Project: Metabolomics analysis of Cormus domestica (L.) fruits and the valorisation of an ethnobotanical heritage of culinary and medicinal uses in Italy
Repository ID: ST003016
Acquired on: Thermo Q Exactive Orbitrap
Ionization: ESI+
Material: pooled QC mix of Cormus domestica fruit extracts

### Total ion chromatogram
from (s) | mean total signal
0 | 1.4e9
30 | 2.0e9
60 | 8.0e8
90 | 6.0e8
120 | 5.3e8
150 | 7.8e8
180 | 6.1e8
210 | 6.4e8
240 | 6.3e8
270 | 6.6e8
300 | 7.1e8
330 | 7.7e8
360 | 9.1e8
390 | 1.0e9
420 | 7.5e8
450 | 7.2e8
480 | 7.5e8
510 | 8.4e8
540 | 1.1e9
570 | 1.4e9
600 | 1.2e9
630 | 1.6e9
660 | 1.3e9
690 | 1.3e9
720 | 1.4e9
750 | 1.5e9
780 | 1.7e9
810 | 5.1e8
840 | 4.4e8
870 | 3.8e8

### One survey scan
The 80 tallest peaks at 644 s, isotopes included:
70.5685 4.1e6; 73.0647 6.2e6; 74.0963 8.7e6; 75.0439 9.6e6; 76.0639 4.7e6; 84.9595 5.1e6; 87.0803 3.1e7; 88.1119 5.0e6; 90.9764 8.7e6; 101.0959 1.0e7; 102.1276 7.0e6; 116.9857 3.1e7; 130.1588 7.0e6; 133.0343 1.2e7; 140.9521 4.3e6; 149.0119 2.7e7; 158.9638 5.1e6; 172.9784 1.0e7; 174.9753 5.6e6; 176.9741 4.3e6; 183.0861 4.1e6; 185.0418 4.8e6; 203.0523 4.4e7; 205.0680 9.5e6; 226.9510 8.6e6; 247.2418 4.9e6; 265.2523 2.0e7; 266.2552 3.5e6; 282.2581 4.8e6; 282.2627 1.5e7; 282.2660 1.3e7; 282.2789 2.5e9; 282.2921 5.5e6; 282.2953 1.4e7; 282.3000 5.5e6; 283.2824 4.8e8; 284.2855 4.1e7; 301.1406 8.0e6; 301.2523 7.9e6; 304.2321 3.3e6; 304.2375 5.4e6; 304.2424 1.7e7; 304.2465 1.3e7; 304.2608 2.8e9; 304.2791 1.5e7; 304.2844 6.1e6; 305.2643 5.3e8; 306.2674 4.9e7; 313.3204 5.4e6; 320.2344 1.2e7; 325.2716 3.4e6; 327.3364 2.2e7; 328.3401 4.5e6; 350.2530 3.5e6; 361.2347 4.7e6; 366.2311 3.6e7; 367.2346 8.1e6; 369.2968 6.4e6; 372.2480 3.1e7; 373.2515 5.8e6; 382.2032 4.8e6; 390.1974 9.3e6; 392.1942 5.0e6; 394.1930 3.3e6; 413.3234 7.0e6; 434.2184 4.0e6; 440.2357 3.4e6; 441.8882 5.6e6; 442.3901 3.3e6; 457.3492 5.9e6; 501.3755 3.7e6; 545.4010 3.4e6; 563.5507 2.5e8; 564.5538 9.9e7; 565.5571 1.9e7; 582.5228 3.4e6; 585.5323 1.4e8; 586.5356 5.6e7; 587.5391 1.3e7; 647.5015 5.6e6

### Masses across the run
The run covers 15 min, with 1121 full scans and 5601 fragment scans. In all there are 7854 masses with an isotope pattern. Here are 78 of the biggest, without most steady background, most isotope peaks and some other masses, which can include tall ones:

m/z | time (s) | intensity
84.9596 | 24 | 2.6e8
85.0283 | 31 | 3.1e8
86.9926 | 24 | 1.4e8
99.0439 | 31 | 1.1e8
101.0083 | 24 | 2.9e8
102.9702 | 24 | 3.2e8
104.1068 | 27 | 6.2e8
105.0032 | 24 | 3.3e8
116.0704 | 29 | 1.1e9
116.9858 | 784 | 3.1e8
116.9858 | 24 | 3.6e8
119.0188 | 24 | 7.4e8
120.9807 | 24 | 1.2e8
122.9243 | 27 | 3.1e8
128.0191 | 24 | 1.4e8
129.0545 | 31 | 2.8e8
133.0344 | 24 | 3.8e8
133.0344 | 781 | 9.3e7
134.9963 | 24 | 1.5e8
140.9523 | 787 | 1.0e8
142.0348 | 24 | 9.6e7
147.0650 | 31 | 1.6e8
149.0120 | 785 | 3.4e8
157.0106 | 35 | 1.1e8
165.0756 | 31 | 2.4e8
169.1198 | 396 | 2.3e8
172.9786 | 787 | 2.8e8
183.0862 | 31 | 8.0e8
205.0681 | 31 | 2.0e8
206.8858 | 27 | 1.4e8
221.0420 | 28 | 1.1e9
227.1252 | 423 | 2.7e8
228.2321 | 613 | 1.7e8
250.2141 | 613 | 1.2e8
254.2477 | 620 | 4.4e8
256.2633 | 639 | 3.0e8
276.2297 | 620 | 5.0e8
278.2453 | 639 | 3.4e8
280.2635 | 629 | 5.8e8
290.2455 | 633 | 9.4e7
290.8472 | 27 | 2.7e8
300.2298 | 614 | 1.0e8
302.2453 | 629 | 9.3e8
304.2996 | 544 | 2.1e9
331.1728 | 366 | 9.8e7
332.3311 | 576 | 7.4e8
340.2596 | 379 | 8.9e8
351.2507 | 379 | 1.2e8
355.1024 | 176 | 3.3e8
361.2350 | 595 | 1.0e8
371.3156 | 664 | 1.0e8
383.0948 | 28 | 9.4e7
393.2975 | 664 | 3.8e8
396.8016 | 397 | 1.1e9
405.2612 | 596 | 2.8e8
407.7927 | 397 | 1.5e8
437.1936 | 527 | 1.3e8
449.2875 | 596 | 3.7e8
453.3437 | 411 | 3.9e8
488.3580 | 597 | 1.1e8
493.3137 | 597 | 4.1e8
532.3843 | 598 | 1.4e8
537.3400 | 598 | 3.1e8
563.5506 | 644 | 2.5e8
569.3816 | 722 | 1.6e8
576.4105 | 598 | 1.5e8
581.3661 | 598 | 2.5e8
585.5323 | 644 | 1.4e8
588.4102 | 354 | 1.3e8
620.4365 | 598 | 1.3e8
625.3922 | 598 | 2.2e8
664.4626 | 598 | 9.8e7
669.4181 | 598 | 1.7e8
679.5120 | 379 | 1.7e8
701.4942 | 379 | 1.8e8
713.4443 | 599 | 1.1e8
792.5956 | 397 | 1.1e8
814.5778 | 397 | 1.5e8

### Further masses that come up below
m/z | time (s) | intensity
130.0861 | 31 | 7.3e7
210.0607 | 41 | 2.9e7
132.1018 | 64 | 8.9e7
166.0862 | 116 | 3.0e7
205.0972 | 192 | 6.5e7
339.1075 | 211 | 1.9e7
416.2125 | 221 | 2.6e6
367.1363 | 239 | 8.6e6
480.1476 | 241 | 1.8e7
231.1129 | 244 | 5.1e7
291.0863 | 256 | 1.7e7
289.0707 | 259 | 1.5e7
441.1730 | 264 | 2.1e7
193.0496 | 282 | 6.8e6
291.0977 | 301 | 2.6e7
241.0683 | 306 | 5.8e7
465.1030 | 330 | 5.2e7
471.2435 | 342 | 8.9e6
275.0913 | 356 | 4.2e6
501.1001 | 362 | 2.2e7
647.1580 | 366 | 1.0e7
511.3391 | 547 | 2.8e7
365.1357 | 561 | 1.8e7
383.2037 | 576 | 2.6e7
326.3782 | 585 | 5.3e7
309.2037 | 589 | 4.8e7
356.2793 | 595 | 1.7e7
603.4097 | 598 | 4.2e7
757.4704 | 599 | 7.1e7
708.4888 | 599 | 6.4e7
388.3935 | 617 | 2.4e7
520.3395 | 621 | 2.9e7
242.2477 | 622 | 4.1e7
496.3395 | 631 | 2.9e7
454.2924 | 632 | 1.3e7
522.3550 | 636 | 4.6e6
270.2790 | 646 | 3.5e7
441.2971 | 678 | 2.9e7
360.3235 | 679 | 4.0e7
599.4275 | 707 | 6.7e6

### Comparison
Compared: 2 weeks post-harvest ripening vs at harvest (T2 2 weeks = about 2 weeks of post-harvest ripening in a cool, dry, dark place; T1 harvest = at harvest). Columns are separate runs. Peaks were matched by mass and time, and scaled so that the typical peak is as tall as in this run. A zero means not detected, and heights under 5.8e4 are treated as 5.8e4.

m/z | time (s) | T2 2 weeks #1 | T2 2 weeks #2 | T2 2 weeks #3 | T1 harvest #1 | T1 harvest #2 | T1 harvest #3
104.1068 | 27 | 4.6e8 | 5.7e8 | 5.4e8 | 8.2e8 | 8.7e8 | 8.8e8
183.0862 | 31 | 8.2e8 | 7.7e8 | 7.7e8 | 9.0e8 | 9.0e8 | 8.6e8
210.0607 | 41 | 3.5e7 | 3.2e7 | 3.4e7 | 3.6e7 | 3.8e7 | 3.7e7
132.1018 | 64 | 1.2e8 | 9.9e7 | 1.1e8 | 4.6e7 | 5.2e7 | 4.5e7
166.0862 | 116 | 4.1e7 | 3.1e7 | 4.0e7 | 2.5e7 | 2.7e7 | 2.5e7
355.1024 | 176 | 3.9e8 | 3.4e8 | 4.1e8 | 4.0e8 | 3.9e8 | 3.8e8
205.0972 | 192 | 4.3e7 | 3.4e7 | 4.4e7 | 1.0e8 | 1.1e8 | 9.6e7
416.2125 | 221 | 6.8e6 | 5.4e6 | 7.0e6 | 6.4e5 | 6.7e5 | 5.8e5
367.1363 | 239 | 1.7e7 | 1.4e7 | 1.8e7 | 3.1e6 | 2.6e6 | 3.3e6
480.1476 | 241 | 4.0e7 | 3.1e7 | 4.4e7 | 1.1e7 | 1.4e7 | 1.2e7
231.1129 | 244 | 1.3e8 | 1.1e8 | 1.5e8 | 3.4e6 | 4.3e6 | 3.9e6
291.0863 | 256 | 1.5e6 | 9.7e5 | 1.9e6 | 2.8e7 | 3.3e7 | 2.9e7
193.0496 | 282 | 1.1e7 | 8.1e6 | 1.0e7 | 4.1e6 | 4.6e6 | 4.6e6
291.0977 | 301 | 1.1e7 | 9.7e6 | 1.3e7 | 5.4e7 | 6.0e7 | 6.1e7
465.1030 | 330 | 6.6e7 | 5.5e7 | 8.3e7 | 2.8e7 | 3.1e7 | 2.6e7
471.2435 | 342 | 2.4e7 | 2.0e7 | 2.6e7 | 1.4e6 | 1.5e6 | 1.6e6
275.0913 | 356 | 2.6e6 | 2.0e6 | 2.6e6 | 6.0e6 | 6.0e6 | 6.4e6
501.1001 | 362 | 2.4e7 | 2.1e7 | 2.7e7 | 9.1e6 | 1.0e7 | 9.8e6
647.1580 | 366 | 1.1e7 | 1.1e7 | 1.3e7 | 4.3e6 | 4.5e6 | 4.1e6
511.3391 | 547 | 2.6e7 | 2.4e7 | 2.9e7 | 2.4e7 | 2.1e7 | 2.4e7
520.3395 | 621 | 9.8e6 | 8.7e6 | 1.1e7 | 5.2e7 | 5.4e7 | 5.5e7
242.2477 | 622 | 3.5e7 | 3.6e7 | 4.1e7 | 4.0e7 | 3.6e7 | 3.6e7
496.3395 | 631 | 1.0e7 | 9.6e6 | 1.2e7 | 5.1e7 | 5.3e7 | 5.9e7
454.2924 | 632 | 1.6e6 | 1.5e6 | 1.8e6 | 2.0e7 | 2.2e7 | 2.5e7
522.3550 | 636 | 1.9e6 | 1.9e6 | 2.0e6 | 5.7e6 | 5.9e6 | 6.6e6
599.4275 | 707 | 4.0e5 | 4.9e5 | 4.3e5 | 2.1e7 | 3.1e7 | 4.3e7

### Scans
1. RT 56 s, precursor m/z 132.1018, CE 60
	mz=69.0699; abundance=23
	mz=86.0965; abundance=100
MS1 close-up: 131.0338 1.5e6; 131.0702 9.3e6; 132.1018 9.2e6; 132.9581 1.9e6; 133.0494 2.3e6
Likely Isoleucine, CCC(C)C(N)C(=O)O or a close isomer (C6H13NO2, [M+H]+).
Annotated peaks:
86.0965 = C5H12N+ (loss of CH2O2)
69.0699 = C5H9+ (loss of CH5NO2)

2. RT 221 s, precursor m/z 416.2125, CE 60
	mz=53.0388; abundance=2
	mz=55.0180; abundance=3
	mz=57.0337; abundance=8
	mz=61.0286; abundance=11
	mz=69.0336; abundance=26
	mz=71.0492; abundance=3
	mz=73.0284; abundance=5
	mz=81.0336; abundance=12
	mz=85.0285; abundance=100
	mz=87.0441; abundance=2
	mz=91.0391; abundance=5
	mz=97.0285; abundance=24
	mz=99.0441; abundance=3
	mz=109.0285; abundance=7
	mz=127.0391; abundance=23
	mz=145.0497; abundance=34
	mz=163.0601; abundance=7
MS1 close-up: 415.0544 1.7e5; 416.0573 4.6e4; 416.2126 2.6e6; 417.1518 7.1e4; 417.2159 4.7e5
[M+NH4]+ of C16H30O11; a weak lead is CCCCOC1OC(CO)C(OC2OC(CO)C(O)C(O)C2O)C(O)C1O or something close to it.
Annotated peaks:
163.0601 = C6H11O5+
145.0497 = C6H9O4+
127.0391 = C6H7O3+
109.0285 = C6H5O2+
97.0285 = C5H5O2+
91.0391 = C3H7O3+
85.0285 = C4H5O2+
81.0336 = C5H5O+
73.0284 = C3H5O2+
69.0336 = C4H5O+
61.0286 = C2H5O2+
57.0337 = C3H5O+
Possible structures for C16H30O11 [M+NH4]+ (probability):
CCCCOC1OC(CO)C(OC2OC(CO)C(O)C(O)C2O)C(O)C1O: 34%
not listed: 66%

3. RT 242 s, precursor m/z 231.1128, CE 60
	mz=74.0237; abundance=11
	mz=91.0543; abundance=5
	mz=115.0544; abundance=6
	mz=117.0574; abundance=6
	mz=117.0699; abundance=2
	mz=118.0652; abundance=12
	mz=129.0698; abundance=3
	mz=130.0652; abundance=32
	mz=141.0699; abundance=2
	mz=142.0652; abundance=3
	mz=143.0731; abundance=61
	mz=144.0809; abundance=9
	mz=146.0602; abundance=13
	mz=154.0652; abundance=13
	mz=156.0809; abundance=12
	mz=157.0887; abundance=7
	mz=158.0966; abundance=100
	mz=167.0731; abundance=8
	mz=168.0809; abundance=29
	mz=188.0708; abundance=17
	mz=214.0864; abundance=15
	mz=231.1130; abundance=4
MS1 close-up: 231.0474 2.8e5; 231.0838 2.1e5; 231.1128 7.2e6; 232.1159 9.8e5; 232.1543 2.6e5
[M+H]+ of Tetrahydroharman-3-carboxylic acid (C13H14N2O2); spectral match. CC1NC(C(=O)O)Cc2c1[nH]c1ccccc21.
Annotated peaks:
231.1130 = C13H15N2O2+ (precursor)
214.0864 = C13H12NO2+ (loss of NH3)
188.0708 = C11H10NO2+ (loss of C2H5N)
168.0809 = C12H10N+ (loss of CH5NO2)
158.0966 = C11H12N+ (loss of C2H3NO2)
156.0809 = C11H10N+ (loss of C2H5NO2)
154.0652 = C11H8N+ (loss of C2H7NO2)
146.0602 = C9H8NO+ (loss of C4H7NO)
144.0809 = C10H10N+ (loss of C3H5NO2)
143.0731 = C10H9N+•
142.0652 = C10H8N+ (loss of C3H7NO2)
141.0699 = C11H9+ (loss of C2H6N2O2)
130.0652 = C9H8N+ indolylmethyl (quinolinium)
118.0652 = C8H8N+
117.0699 = C9H9+
115.0544 = C9H7+
74.0237 = C2H4NO2+

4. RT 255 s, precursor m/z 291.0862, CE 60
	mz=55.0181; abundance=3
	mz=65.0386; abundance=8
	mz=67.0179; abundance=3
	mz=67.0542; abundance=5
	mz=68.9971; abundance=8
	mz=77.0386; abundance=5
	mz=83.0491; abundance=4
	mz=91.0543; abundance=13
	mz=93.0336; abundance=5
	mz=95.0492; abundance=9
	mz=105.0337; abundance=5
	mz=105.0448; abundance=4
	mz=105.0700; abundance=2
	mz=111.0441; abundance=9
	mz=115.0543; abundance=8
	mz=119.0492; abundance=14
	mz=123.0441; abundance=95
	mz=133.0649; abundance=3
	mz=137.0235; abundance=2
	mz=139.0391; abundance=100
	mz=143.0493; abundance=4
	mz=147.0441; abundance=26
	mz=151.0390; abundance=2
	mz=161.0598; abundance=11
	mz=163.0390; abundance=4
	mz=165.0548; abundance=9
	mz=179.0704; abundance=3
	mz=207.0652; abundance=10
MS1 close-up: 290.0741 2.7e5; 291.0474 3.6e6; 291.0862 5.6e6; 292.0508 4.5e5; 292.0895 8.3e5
Neutral formula C15H14O6 ([M+H]+); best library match epicatechin, SMILES C1(c2ccc(O)c(O)c2)Oc2cc(O)cc(O)c2CC1O. Alternative with the same formula: 3`,4,4`,5,7-Pentahydroxyflavan (Oc1cc(O)c2c(c1)OC(c1ccc(O)c(O)c1)CC2O).
Annotated peaks:
179.0704 = C10H11O3+
165.0548 = C9H9O3+
163.0390 = C9H7O3+
161.0598 = C10H9O2+
147.0441 = C9H7O2+
143.0493 = C10H7O+
139.0391 = C7H7O3+
137.0235 = C7H5O3+
133.0649 = C9H9O+
123.0441 = C7H7O2+
119.0492 = C8H7O+
115.0543 = C9H7+
111.0441 = C6H7O2+
105.0700 = C8H9+
105.0337 = C7H5O+
95.0492 = C6H7O+
93.0336 = C6H5O+
91.0543 = C7H7+
83.0491 = C5H7O+
77.0386 = C6H5+
68.9971 = C3HO2+
67.0542 = C5H7+
67.0179 = C4H3O+
65.0386 = C5H5+
55.0181 = C3H3O+

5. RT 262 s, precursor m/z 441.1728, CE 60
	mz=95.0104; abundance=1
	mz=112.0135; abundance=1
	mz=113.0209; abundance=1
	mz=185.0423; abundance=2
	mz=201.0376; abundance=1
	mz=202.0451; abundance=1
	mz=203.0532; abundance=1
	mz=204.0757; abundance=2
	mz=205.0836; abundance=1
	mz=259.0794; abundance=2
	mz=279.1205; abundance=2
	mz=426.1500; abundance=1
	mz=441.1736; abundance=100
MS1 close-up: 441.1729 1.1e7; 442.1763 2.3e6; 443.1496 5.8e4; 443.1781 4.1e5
[M+Na]+ of C19H30O10; a weak lead is COc1cc(CCCO)ccc1OC(CO)COC1OC(CO)C(O)C(O)C1O or something close to it.
Annotated peaks:
441.1736 = C19H30NaO10+ (precursor)
426.1500 = C18H27NaO10+•
279.1205 = C13H20NaO5+
259.0794 = C9H16NaO7+
205.0836 = C10H14NaO3+
204.0757 = C10H13NaO3+•
203.0532 = C6H12NaO6+
201.0376 = C6H10NaO6+
185.0423 = C6H10NaO5+
113.0209 = C3H6NaO3+
95.0104 = C3H4NaO2+
Possible structures for C19H30O10 [M+Na]+ (probability):
COc1cc(CCCO)ccc1OC(CO)COC1OC(CO)C(O)C(O)C1O: 18%
CCC(O)c1ccc(OC(CO)COC2OC(CO)C(O)C(O)C2O)c(OC)c1: 4%
not listed: 78%

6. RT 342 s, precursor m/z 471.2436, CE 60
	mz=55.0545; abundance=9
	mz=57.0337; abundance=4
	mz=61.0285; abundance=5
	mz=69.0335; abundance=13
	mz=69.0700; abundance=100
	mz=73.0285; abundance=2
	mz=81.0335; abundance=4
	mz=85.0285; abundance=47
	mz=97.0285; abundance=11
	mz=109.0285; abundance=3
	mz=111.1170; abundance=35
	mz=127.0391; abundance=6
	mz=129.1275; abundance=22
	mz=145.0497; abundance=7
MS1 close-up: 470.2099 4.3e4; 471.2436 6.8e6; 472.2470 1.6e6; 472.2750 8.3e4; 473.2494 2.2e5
C20H38O12, [M+H]+, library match (level 2). SMILES CC(C)CCC(O)CCOC1OC(CO)C(O)C(O)C1OC1OC(CO)C(O)C(O)C1O Regioisomers cannot be ruled out by MS2.
Annotated peaks:
129.1275 = C8H17O+
127.0391 = C6H7O3+
111.1170 = C8H15+
109.0285 = C6H5O2+
97.0285 = C5H5O2+
85.0285 = C4H5O2+
81.0335 = C5H5O+
73.0285 = C3H5O2+
69.0700 = C5H9+
69.0335 = C4H5O+
61.0285 = C2H5O2+
57.0337 = C3H5O+
55.0545 = C4H7+

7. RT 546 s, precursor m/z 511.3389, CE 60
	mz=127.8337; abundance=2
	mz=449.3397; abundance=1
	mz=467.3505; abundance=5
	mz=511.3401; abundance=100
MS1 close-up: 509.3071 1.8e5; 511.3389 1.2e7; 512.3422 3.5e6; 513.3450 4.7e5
[M+Na]+ of C30H48O5; a weak lead is euscaphic acid, CC1CCC2(C(=O)O)CCC3(C)C(=CCC4C5(C)CC(O)C(O)C(C)(C)C5CCC43C)C2C1(C)O or something close to it.
Annotated peaks:
511.3401 = C30H48NaO5+ (precursor)
467.3505 = C29H48NaO3+ (loss of CO2)
449.3397 = C29H46NaO2+ (loss of CH2O3)
Possible structures for C30H48O5 [M+Na]+ (probability):
euscaphic acid, CC1CCC2(C(=O)O)CCC3(C)C(=CCC4C5(C)CC(O)C(O)C(C)(C)C5CCC43C)C2C1(C)O: 32%
Asiatic Acid, CC1CCC2(C(=O)O)CCC3(C)C(=CCC4C5(C)CC(O)C(O)C(C)(CO)C5CCC43C)C2C1C: 10%
uncaric acid, CC1CCC2(C(=O)O)CCC3(C)C(=CCC4C5(C)CCC(O)C(C)(C)C5C(O)CC43C)C2C1(C)O: 4%
arjunic acid, CC1(C)CCC2(C(=O)O)CCC3(C)C(=CCC4C5(C)CC(O)C(O)C(C)(C)C5CCC43C)C2C1O: 3%
not listed: 51%

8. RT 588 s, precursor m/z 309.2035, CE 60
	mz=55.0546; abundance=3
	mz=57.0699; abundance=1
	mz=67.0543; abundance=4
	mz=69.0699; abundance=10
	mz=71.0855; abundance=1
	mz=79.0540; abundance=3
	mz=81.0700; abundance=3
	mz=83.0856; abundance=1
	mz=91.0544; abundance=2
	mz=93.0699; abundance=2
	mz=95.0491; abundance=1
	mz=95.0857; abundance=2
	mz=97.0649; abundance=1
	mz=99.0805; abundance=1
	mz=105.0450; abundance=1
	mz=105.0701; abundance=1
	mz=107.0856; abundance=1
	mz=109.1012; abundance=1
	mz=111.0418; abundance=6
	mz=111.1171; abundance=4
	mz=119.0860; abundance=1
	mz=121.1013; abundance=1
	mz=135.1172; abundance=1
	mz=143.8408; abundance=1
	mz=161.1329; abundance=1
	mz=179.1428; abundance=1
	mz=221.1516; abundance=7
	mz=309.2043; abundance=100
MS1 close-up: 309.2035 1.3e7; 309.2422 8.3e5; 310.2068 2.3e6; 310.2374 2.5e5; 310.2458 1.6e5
Likely 2,2,4-Trimethyl-1,3-pentadienol diisobutyrate, CC(C)C(=O)OCC(C)(C)C(OC(=O)C(C)C)C(C)C (C16H30O4, [M+Na]+).
Annotated peaks:
309.2043 = C16H30NaO4+ (precursor)
221.1516 = C12H22NaO2+ (loss of C4H8O2)
179.1428 = C12H19O+
161.1329 = C12H17+
135.1172 = C10H15+
121.1013 = C9H13+
119.0860 = C9H11+
111.1171 = C8H15+
111.0418 = C4H8NaO2+
109.1012 = C8H13+
107.0856 = C8H11+
105.0701 = C8H9+
99.0805 = C6H11O+
97.0649 = C6H9O+
95.0857 = C7H11+
95.0491 = C6H7O+
93.0699 = C7H9+
91.0544 = C7H7+
83.0856 = C6H11+
81.0700 = C6H9+
79.0540 = C6H7+
71.0855 = C5H11+
69.0699 = C5H9+
67.0543 = C5H7+
57.0699 = C4H9+
55.0546 = C4H7+
Possible structures for C16H30O4 [M+Na]+ (probability):
2,2,4-Trimethyl-1,3-pentadienol diisobutyrate, CC(C)C(=O)OCC(C)(C)C(OC(=O)C(C)C)C(C)C: 72%
(3-butanoyloxy-2,2,4-trimethylpentyl) butanoate, CCCC(=O)OCC(C)(C)C(OC(=O)CCC)C(C)C: 4%
not listed: 24%

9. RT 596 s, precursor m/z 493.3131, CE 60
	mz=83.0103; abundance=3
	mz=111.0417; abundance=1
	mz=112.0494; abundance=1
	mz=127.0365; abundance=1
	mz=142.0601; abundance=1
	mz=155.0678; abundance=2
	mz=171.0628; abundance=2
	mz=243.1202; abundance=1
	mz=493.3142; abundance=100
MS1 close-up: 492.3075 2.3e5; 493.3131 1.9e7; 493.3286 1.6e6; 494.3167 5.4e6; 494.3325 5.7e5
Tentatively CC(C)(C)CC(C)(C)c1ccc(OCCOCCOCCOCCOCCOCCO)cc1 (C26H46O7, [M+Na]+).
Annotated peaks:
493.3142 = C26H46NaO7+ (precursor)
243.1202 = C10H20NaO5+
171.0628 = C6H12NaO4+
155.0678 = C6H12NaO3+
127.0365 = C4H8NaO3+
111.0417 = C4H8NaO2+
83.0103 = C2H4NaO2+
Possible structures for C26H46O7 [M+Na]+ (probability):
CC(C)(C)CC(C)(C)c1ccc(OCCOCCOCCOCCOCCOCCO)cc1: 68%
not listed: 32%

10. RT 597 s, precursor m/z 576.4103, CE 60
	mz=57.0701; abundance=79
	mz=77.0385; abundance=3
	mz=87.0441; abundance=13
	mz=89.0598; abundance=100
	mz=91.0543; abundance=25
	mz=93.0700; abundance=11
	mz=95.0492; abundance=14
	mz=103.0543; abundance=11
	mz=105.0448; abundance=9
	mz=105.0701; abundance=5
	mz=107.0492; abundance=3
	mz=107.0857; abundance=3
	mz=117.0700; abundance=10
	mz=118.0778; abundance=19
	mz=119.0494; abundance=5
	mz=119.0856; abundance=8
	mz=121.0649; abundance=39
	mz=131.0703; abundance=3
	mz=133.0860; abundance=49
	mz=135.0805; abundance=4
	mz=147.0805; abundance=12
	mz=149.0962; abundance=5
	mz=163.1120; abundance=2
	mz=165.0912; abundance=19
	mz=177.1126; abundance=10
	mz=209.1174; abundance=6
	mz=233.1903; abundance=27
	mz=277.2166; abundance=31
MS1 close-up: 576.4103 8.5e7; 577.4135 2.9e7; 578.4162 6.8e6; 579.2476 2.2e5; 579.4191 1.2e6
Tentatively Anapoe-X-114, CC(C)(C)CC(C)(C)c1ccc(OCCOCCOCCOCCOCCOCCOCCOCCO)cc1 (C30H54O9, [M+NH4]+).
Annotated peaks:
277.2166 = C18H29O2+
233.1903 = C16H25O+
209.1174 = C12H17O3+
177.1126 = C8H17O4+
165.0912 = C10H13O2+
149.0962 = C10H13O+
147.0805 = C10H11O+
133.0860 = C6H13O3+
121.0649 = C8H9O+
119.0856 = C9H11+
119.0494 = C8H7O+
118.0778 = C9H10+•
117.0700 = C9H9+
105.0701 = C8H9+
103.0543 = C8H7+
95.0492 = C6H7O+
93.0700 = C7H9+
91.0543 = C7H7+
89.0598 = C4H9O2+
87.0441 = C4H7O2+
57.0701 = C4H9+
Possible structures for C30H54O9 [M+NH4]+ (probability):
Anapoe-X-114, CC(C)(C)CC(C)(C)c1ccc(OCCOCCOCCOCCOCCOCCOCCOCCO)cc1: 50%
CCCCCCCCc1ccc(OCCOCCOCCOCCOCCOCCOCCOCCO)cc1: 11%
not listed: 39%

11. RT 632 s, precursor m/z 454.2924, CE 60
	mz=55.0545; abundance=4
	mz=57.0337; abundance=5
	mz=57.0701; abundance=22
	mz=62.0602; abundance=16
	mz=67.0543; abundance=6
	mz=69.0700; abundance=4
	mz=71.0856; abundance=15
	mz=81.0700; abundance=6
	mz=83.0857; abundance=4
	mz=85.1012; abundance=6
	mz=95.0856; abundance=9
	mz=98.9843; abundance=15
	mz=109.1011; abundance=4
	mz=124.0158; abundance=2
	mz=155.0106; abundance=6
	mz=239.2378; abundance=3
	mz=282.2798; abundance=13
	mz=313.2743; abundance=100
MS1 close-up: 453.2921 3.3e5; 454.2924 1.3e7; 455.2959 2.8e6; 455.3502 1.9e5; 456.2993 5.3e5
[M+H]+ of LPE 16:0, C21H44NO7P (rule-based lipid annotation).
Annotated peaks:
313.2743 = C19H37O3+
282.2798 = C18H36NO+
155.0106 = C3H8O5P+
98.9843 = H4O4P+
95.0856 = C7H11+
85.1012 = C6H13+
83.0857 = C6H11+
81.0700 = C6H9+
71.0856 = C5H11+
69.0700 = C5H9+
67.0543 = C5H7+
62.0602 = C2H8NO+
57.0701 = C4H9+
57.0337 = C3H5O+

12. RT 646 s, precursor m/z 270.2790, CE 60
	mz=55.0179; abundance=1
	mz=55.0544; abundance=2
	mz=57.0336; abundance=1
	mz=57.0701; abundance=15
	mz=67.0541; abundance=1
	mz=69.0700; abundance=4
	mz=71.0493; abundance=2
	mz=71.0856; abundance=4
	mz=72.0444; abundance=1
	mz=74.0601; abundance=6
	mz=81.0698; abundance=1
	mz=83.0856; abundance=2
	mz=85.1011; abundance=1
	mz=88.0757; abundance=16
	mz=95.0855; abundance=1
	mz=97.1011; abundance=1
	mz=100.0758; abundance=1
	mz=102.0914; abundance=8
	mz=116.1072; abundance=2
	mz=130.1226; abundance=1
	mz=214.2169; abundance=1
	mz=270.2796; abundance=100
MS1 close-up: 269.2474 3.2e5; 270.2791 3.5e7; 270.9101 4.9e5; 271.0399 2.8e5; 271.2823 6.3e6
[M+H]+ of C17H35NO; a weak lead is Heptadecanamide, CCCCCCCCCCCCCCCCC(N)=O or something close to it.
Annotated peaks:
270.2796 = C17H36NO+ (precursor)
130.1226 = C7H16NO+
116.1072 = C6H14NO+
102.0914 = C5H12NO+
100.0758 = C5H10NO+
97.1011 = C7H13+
95.0855 = C7H11+
88.0757 = C4H10NO+
85.1011 = C6H13+
83.0856 = C6H11+
81.0698 = C6H9+
74.0601 = C3H8NO+
72.0444 = C3H6NO+
71.0856 = C5H11+
71.0493 = C4H7O+
69.0700 = C5H9+
67.0541 = C5H7+
57.0701 = C4H9+
57.0336 = C3H5O+
55.0544 = C4H7+

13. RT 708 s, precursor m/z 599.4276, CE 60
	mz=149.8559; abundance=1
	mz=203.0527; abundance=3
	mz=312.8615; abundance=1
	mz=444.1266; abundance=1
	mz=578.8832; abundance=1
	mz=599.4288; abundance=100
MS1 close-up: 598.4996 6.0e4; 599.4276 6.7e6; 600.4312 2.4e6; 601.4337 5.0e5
[M+Na]+ of C35H60O6; a weak lead is Daucosterol, CCC(CCC(C)C1CCC2C3CC=C4CC(OC5OC(CO)C(O)C(O)C5O)CCC4(C)C3CCC12C)C(C)C or something close to it.

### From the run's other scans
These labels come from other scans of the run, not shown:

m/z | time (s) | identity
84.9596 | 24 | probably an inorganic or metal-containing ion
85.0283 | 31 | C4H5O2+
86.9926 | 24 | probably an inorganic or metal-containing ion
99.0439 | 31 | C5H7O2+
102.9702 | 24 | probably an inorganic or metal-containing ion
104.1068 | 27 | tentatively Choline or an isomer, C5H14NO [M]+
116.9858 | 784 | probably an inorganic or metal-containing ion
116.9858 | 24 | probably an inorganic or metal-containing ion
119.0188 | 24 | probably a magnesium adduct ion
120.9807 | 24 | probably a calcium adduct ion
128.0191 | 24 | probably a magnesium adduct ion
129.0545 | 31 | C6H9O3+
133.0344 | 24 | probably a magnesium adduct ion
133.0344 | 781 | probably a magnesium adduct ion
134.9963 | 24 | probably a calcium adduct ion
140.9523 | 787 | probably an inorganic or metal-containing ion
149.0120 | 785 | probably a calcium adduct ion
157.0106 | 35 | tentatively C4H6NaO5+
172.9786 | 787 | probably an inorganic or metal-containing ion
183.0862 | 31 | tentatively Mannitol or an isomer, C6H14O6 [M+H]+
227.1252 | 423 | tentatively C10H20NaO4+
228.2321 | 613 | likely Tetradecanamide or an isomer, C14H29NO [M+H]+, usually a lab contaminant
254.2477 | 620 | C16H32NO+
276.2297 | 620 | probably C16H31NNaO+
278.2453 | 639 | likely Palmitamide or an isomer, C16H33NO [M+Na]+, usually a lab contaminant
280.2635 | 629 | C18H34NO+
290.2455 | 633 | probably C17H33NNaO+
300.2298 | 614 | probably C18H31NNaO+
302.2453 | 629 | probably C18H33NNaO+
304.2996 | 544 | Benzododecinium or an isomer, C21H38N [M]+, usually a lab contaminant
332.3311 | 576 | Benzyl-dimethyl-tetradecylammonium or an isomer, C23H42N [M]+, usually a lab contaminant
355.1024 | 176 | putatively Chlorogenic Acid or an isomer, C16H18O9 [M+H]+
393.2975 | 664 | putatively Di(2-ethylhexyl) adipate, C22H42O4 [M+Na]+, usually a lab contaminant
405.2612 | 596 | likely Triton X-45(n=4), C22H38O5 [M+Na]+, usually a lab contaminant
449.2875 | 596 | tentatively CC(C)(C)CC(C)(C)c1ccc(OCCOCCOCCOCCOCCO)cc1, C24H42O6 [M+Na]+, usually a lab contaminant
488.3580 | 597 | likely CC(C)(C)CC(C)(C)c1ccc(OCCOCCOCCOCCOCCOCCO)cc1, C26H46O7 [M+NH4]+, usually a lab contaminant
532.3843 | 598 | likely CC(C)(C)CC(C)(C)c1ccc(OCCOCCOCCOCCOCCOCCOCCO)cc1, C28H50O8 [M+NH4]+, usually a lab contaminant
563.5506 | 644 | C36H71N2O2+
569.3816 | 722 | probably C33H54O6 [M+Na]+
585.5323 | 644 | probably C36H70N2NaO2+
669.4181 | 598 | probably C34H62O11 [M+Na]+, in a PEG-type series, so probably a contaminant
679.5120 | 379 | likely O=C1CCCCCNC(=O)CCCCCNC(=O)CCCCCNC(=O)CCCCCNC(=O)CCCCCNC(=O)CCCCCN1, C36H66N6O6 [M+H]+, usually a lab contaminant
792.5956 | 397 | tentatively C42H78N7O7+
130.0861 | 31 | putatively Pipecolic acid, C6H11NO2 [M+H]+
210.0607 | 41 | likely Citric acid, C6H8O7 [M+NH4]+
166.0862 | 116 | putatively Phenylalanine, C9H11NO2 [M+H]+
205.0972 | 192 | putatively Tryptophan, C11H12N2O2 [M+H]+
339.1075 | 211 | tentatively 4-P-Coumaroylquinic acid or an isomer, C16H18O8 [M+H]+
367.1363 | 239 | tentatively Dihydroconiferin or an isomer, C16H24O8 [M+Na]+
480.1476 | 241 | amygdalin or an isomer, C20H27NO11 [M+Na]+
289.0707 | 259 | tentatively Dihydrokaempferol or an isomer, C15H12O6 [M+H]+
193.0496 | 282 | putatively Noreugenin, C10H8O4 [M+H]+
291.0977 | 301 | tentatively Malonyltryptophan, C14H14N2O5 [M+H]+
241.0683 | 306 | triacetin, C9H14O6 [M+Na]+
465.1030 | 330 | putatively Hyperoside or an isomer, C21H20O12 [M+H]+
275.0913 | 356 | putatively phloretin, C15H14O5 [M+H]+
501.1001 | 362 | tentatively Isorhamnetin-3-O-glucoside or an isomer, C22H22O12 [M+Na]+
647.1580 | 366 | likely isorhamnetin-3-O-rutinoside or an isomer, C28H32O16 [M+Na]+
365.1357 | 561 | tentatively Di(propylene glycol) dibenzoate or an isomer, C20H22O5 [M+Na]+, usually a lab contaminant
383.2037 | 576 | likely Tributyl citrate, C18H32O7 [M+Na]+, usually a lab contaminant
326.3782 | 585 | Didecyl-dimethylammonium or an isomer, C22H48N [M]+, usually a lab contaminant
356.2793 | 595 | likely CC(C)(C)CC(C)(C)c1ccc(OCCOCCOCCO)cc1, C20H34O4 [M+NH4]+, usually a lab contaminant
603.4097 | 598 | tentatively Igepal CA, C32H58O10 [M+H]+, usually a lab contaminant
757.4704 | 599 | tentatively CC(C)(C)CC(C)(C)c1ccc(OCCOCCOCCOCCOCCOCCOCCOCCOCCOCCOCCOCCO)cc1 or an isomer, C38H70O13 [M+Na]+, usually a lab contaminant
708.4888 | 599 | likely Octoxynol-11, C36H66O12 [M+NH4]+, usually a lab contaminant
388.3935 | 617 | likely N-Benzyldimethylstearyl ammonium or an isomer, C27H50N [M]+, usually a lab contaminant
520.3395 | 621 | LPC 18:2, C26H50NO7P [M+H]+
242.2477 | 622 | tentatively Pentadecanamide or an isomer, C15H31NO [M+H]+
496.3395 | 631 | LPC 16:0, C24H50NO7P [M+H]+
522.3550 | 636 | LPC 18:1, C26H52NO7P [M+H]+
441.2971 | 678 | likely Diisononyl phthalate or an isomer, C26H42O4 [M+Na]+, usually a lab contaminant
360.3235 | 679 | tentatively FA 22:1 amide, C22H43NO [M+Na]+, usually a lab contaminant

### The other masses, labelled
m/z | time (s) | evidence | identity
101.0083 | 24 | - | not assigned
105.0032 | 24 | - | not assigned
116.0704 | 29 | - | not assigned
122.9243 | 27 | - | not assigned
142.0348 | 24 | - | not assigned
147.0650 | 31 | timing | probably [M+H-2H2O]+ of the molecule that gives 183.0862 (tentatively Mannitol or an isomer)
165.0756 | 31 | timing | probably [M+H-H2O]+ of the molecule that gives 183.0862 (tentatively Mannitol or an isomer)
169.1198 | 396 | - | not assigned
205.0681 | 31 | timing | probably [M+Na]+ of the molecule that gives 183.0862 (tentatively Mannitol or an isomer)
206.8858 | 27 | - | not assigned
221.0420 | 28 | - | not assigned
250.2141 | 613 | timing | probably [M+Na]+ of the molecule that gives 228.2321 (likely Tetradecanamide or an isomer), usually a lab contaminant
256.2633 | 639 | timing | probably [M+H]+ of the molecule that gives 278.2453 (likely Palmitamide or an isomer), usually a lab contaminant
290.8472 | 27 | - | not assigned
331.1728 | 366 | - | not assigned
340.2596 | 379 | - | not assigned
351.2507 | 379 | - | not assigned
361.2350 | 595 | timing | probably [M+Na]+ of the molecule that gives 356.2793 (likely CC(C)(C)CC(C)(C)c1ccc(OCCOCCOCCO)cc1), usually a lab contaminant
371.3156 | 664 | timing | probably [M+H]+ of the molecule that gives 393.2975 (putatively Di(2-ethylhexyl) adipate), usually a lab contaminant
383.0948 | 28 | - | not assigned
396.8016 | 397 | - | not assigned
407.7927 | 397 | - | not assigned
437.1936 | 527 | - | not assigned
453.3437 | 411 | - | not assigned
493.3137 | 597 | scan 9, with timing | probably [M+Na]+ of the molecule that gives 488.3580 (C26H46O7), usually a lab contaminant
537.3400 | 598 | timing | probably [M+Na]+ of the molecule that gives 532.3843 (C28H50O8), usually a lab contaminant
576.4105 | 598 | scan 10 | tentatively Anapoe-X-114, C30H54O9 [M+NH4]+, usually a lab contaminant
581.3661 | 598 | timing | probably [M+Na]+ of the molecule that gives 576.4105 (tentatively Anapoe-X-114), usually a lab contaminant
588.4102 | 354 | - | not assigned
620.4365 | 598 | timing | probably [M+NH4]+ of the molecule that gives 603.4097 (tentatively Igepal CA), usually a lab contaminant
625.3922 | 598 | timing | probably [M+Na]+ of the molecule that gives 603.4097 (tentatively Igepal CA), usually a lab contaminant
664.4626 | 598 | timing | probably [M+NH4]+ of the molecule that gives 669.4181 (C34H62O11), in a PEG-type series, so probably a contaminant
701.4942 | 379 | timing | probably [M+Na]+ of the molecule that gives 679.5120 (C36H66N6O6), usually a lab contaminant
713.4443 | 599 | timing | probably [M+Na]+ of the molecule that gives 708.4888 (likely Octoxynol-11), usually a lab contaminant
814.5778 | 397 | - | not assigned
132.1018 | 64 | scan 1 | likely Isoleucine or an isomer, C6H13NO2 [M+H]+
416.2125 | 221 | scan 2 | tentatively CCCCOC1OC(CO)C(OC2OC(CO)C(O)C(O)C2O)C(O)C1O or an isomer, C16H30O11 [M+NH4]+
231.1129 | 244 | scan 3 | putatively Tetrahydroharman-3-carboxylic acid, C13H14N2O2 [M+H]+
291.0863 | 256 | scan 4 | putatively epicatechin or an isomer, C15H14O6 [M+H]+
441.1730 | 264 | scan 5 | tentatively COc1cc(CCCO)ccc1OC(CO)COC1OC(CO)C(O)C(O)C1O or an isomer, C19H30O10 [M+Na]+
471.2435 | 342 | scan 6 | putatively CC(C)CCC(O)CCOC1OC(CO)C(O)C(O)C1OC1OC(CO)C(O)C(O)C1O or an isomer, C20H38O12 [M+H]+
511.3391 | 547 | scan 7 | tentatively euscaphic acid or an isomer, C30H48O5 [M+Na]+
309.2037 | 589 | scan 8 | likely 2,2,4-Trimethyl-1,3-pentadienol diisobutyrate, C16H30O4 [M+Na]+, usually a lab contaminant
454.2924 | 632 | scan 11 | LPE 16:0, C21H44NO7P [M+H]+
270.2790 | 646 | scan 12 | tentatively Heptadecanamide or an isomer, C17H35NO [M+H]+, usually a lab contaminant
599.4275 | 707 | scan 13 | tentatively Daucosterol or an isomer, C35H60O6 [M+Na]+

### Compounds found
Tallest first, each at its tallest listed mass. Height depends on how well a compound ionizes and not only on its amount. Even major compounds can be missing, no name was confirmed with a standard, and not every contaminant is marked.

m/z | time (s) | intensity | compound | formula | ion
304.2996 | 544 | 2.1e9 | Benzododecinium or an isomer, usually a lab contaminant | C21H38N | [M]+
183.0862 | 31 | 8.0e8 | tentatively Mannitol or an isomer | C6H14O6 | [M+H]+
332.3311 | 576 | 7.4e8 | Benzyl-dimethyl-tetradecylammonium or an isomer, usually a lab contaminant | C23H42N | [M]+
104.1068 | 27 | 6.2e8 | tentatively Choline or an isomer | C5H14NO | [M]+
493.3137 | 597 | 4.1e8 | likely CC(C)(C)CC(C)(C)c1ccc(OCCOCCOCCOCCOCCOCCO)cc1, usually a lab contaminant | C26H46O7 | probably [M+Na]+
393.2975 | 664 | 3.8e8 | putatively Di(2-ethylhexyl) adipate, usually a lab contaminant | C22H42O4 | [M+Na]+
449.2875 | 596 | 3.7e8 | tentatively CC(C)(C)CC(C)(C)c1ccc(OCCOCCOCCOCCOCCO)cc1, usually a lab contaminant | C24H42O6 | [M+Na]+
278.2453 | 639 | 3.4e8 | likely Palmitamide or an isomer, usually a lab contaminant | C16H33NO | [M+Na]+
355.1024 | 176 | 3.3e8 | putatively Chlorogenic Acid or an isomer | C16H18O9 | [M+H]+
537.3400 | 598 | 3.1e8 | likely CC(C)(C)CC(C)(C)c1ccc(OCCOCCOCCOCCOCCOCCOCCO)cc1, usually a lab contaminant | C28H50O8 | probably [M+Na]+
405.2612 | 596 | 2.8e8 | likely Triton X-45(n=4), usually a lab contaminant | C22H38O5 | [M+Na]+
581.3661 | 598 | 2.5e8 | tentatively Anapoe-X-114, usually a lab contaminant | C30H54O9 | probably [M+Na]+
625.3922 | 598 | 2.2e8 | tentatively Igepal CA, usually a lab contaminant | C32H58O10 | probably [M+Na]+
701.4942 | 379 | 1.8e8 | likely O=C1CCCCCNC(=O)CCCCCNC(=O)CCCCCNC(=O)CCCCCNC(=O)CCCCCNC(=O)CCCCCN1, usually a lab contaminant | C36H66N6O6 | probably [M+Na]+
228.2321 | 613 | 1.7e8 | likely Tetradecanamide or an isomer, usually a lab contaminant | C14H29NO | [M+H]+
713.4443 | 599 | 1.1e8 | likely Octoxynol-11, usually a lab contaminant | C36H66O12 | probably [M+Na]+
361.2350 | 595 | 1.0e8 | likely CC(C)(C)CC(C)(C)c1ccc(OCCOCCOCCO)cc1, usually a lab contaminant | C20H34O4 | probably [M+Na]+
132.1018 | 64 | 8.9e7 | likely Isoleucine or an isomer | C6H13NO2 | [M+H]+
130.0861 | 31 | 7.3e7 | putatively Pipecolic acid | C6H11NO2 | [M+H]+
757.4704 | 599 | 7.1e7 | tentatively CC(C)(C)CC(C)(C)c1ccc(OCCOCCOCCOCCOCCOCCOCCOCCOCCOCCOCCOCCO)cc1 or an isomer, usually a lab contaminant | C38H70O13 | [M+Na]+
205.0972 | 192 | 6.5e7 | putatively Tryptophan | C11H12N2O2 | [M+H]+
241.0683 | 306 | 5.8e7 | triacetin | C9H14O6 | [M+Na]+
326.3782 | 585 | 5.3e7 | Didecyl-dimethylammonium or an isomer, usually a lab contaminant | C22H48N | [M]+
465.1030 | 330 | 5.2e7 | putatively Hyperoside or an isomer | C21H20O12 | [M+H]+
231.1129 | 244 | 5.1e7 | putatively Tetrahydroharman-3-carboxylic acid | C13H14N2O2 | [M+H]+
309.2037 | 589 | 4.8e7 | likely 2,2,4-Trimethyl-1,3-pentadienol diisobutyrate, usually a lab contaminant | C16H30O4 | [M+Na]+
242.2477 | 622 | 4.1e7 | tentatively Pentadecanamide or an isomer | C15H31NO | [M+H]+
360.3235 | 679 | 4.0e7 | tentatively FA 22:1 amide, usually a lab contaminant | C22H43NO | [M+Na]+
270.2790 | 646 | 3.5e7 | tentatively Heptadecanamide or an isomer, usually a lab contaminant | C17H35NO | [M+H]+
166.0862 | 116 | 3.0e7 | putatively Phenylalanine | C9H11NO2 | [M+H]+
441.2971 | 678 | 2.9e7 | likely Diisononyl phthalate or an isomer, usually a lab contaminant | C26H42O4 | [M+Na]+
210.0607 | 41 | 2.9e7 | likely Citric acid | C6H8O7 | [M+NH4]+
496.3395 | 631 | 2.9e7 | LPC 16:0 | C24H50NO7P | [M+H]+
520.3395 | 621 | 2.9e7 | LPC 18:2 | C26H50NO7P | [M+H]+
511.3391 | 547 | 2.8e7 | tentatively euscaphic acid or an isomer | C30H48O5 | [M+Na]+
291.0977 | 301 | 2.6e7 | tentatively Malonyltryptophan | C14H14N2O5 | [M+H]+
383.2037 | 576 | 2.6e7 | likely Tributyl citrate, usually a lab contaminant | C18H32O7 | [M+Na]+
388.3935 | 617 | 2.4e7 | likely N-Benzyldimethylstearyl ammonium or an isomer, usually a lab contaminant | C27H50N | [M]+
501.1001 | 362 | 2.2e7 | tentatively Isorhamnetin-3-O-glucoside or an isomer | C22H22O12 | [M+Na]+
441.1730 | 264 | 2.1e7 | tentatively COc1cc(CCCO)ccc1OC(CO)COC1OC(CO)C(O)C(O)C1O or an isomer | C19H30O10 | [M+Na]+
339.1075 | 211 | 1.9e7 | tentatively 4-P-Coumaroylquinic acid or an isomer | C16H18O8 | [M+H]+
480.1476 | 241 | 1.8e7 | amygdalin or an isomer | C20H27NO11 | [M+Na]+
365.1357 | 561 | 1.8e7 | tentatively Di(propylene glycol) dibenzoate or an isomer, usually a lab contaminant | C20H22O5 | [M+Na]+
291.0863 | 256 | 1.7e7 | putatively epicatechin or an isomer | C15H14O6 | [M+H]+
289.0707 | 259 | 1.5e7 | tentatively Dihydrokaempferol or an isomer | C15H12O6 | [M+H]+

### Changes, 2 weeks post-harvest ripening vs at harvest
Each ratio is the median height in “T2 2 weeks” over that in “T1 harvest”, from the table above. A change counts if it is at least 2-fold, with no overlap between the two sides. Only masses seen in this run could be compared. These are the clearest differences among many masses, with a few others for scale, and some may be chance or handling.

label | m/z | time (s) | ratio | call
putatively Tetrahydroharman-3-carboxylic acid, C13H14N2O2 [M+H]+ | 231.1129 | 244 | 33 | more in T2 2 weeks
putatively CC(C)CCC(O)CCOC1OC(CO)C(O)C(O)C1OC1OC(CO)C(O)C(O)C1O or an isomer, C20H38O12 [M+H]+ | 471.2435 | 342 | 16 | more in T2 2 weeks
tentatively CCCCOC1OC(CO)C(OC2OC(CO)C(O)C(O)C2O)C(O)C1O or an isomer, C16H30O11 [M+NH4]+ | 416.2125 | 221 | 11 | more in T2 2 weeks
tentatively Dihydroconiferin or an isomer, C16H24O8 [M+Na]+ | 367.1363 | 239 | 5.5 | more in T2 2 weeks
amygdalin or an isomer, C20H27NO11 [M+Na]+ | 480.1476 | 241 | 3.3 | more in T2 2 weeks
likely isorhamnetin-3-O-rutinoside or an isomer, C28H32O16 [M+Na]+ | 647.1580 | 366 | 2.6 | more in T2 2 weeks
tentatively Isorhamnetin-3-O-glucoside or an isomer, C22H22O12 [M+Na]+ | 501.1001 | 362 | 2.4 | more in T2 2 weeks
likely Isoleucine or an isomer, C6H13NO2 [M+H]+ | 132.1018 | 64 | 2.4 | more in T2 2 weeks
putatively Hyperoside or an isomer, C21H20O12 [M+H]+ | 465.1030 | 330 | 2.4 | more in T2 2 weeks
putatively Noreugenin, C10H8O4 [M+H]+ | 193.0496 | 282 | 2.2 | more in T2 2 weeks
putatively Phenylalanine, C9H11NO2 [M+H]+ | 166.0862 | 116 | 1.6 | not clearly different
tentatively euscaphic acid or an isomer, C30H48O5 [M+Na]+ | 511.3391 | 547 | 1.1 | not clearly different
putatively Chlorogenic Acid or an isomer, C16H18O9 [M+H]+ | 355.1024 | 176 | 1 | not clearly different
tentatively Pentadecanamide or an isomer, C15H31NO [M+H]+ | 242.2477 | 622 | 1 | not clearly different
likely Citric acid, C6H8O7 [M+NH4]+ | 210.0607 | 41 | 0.92 | not clearly different
tentatively Mannitol or an isomer, C6H14O6 [M+H]+ | 183.0862 | 31 | 0.86 | not clearly different
tentatively Choline or an isomer, C5H14NO [M]+ | 104.1068 | 27 | 0.62 | not clearly different
putatively phloretin, C15H14O5 [M+H]+ | 275.0913 | 356 | 0.43 | less in T2 2 weeks
putatively Tryptophan, C11H12N2O2 [M+H]+ | 205.0972 | 192 | 0.43 | less in T2 2 weeks
LPC 18:1, C26H52NO7P [M+H]+ | 522.3550 | 636 | 0.32 | less in T2 2 weeks
LPC 16:0, C24H50NO7P [M+H]+ | 496.3395 | 631 | 0.19 | less in T2 2 weeks
tentatively Malonyltryptophan, C14H14N2O5 [M+H]+ | 291.0977 | 301 | 0.18 | less in T2 2 weeks
LPC 18:2, C26H50NO7P [M+H]+ | 520.3395 | 621 | 0.18 | less in T2 2 weeks
LPE 16:0, C21H44NO7P [M+H]+ | 454.2924 | 632 | 0.073 | less in T2 2 weeks
putatively epicatechin or an isomer, C15H14O6 [M+H]+ | 291.0863 | 256 | 0.052 | less in T2 2 weeks
tentatively Daucosterol or an isomer, C35H60O6 [M+Na]+ | 599.4275 | 707 | 0.014 | less in T2 2 weeks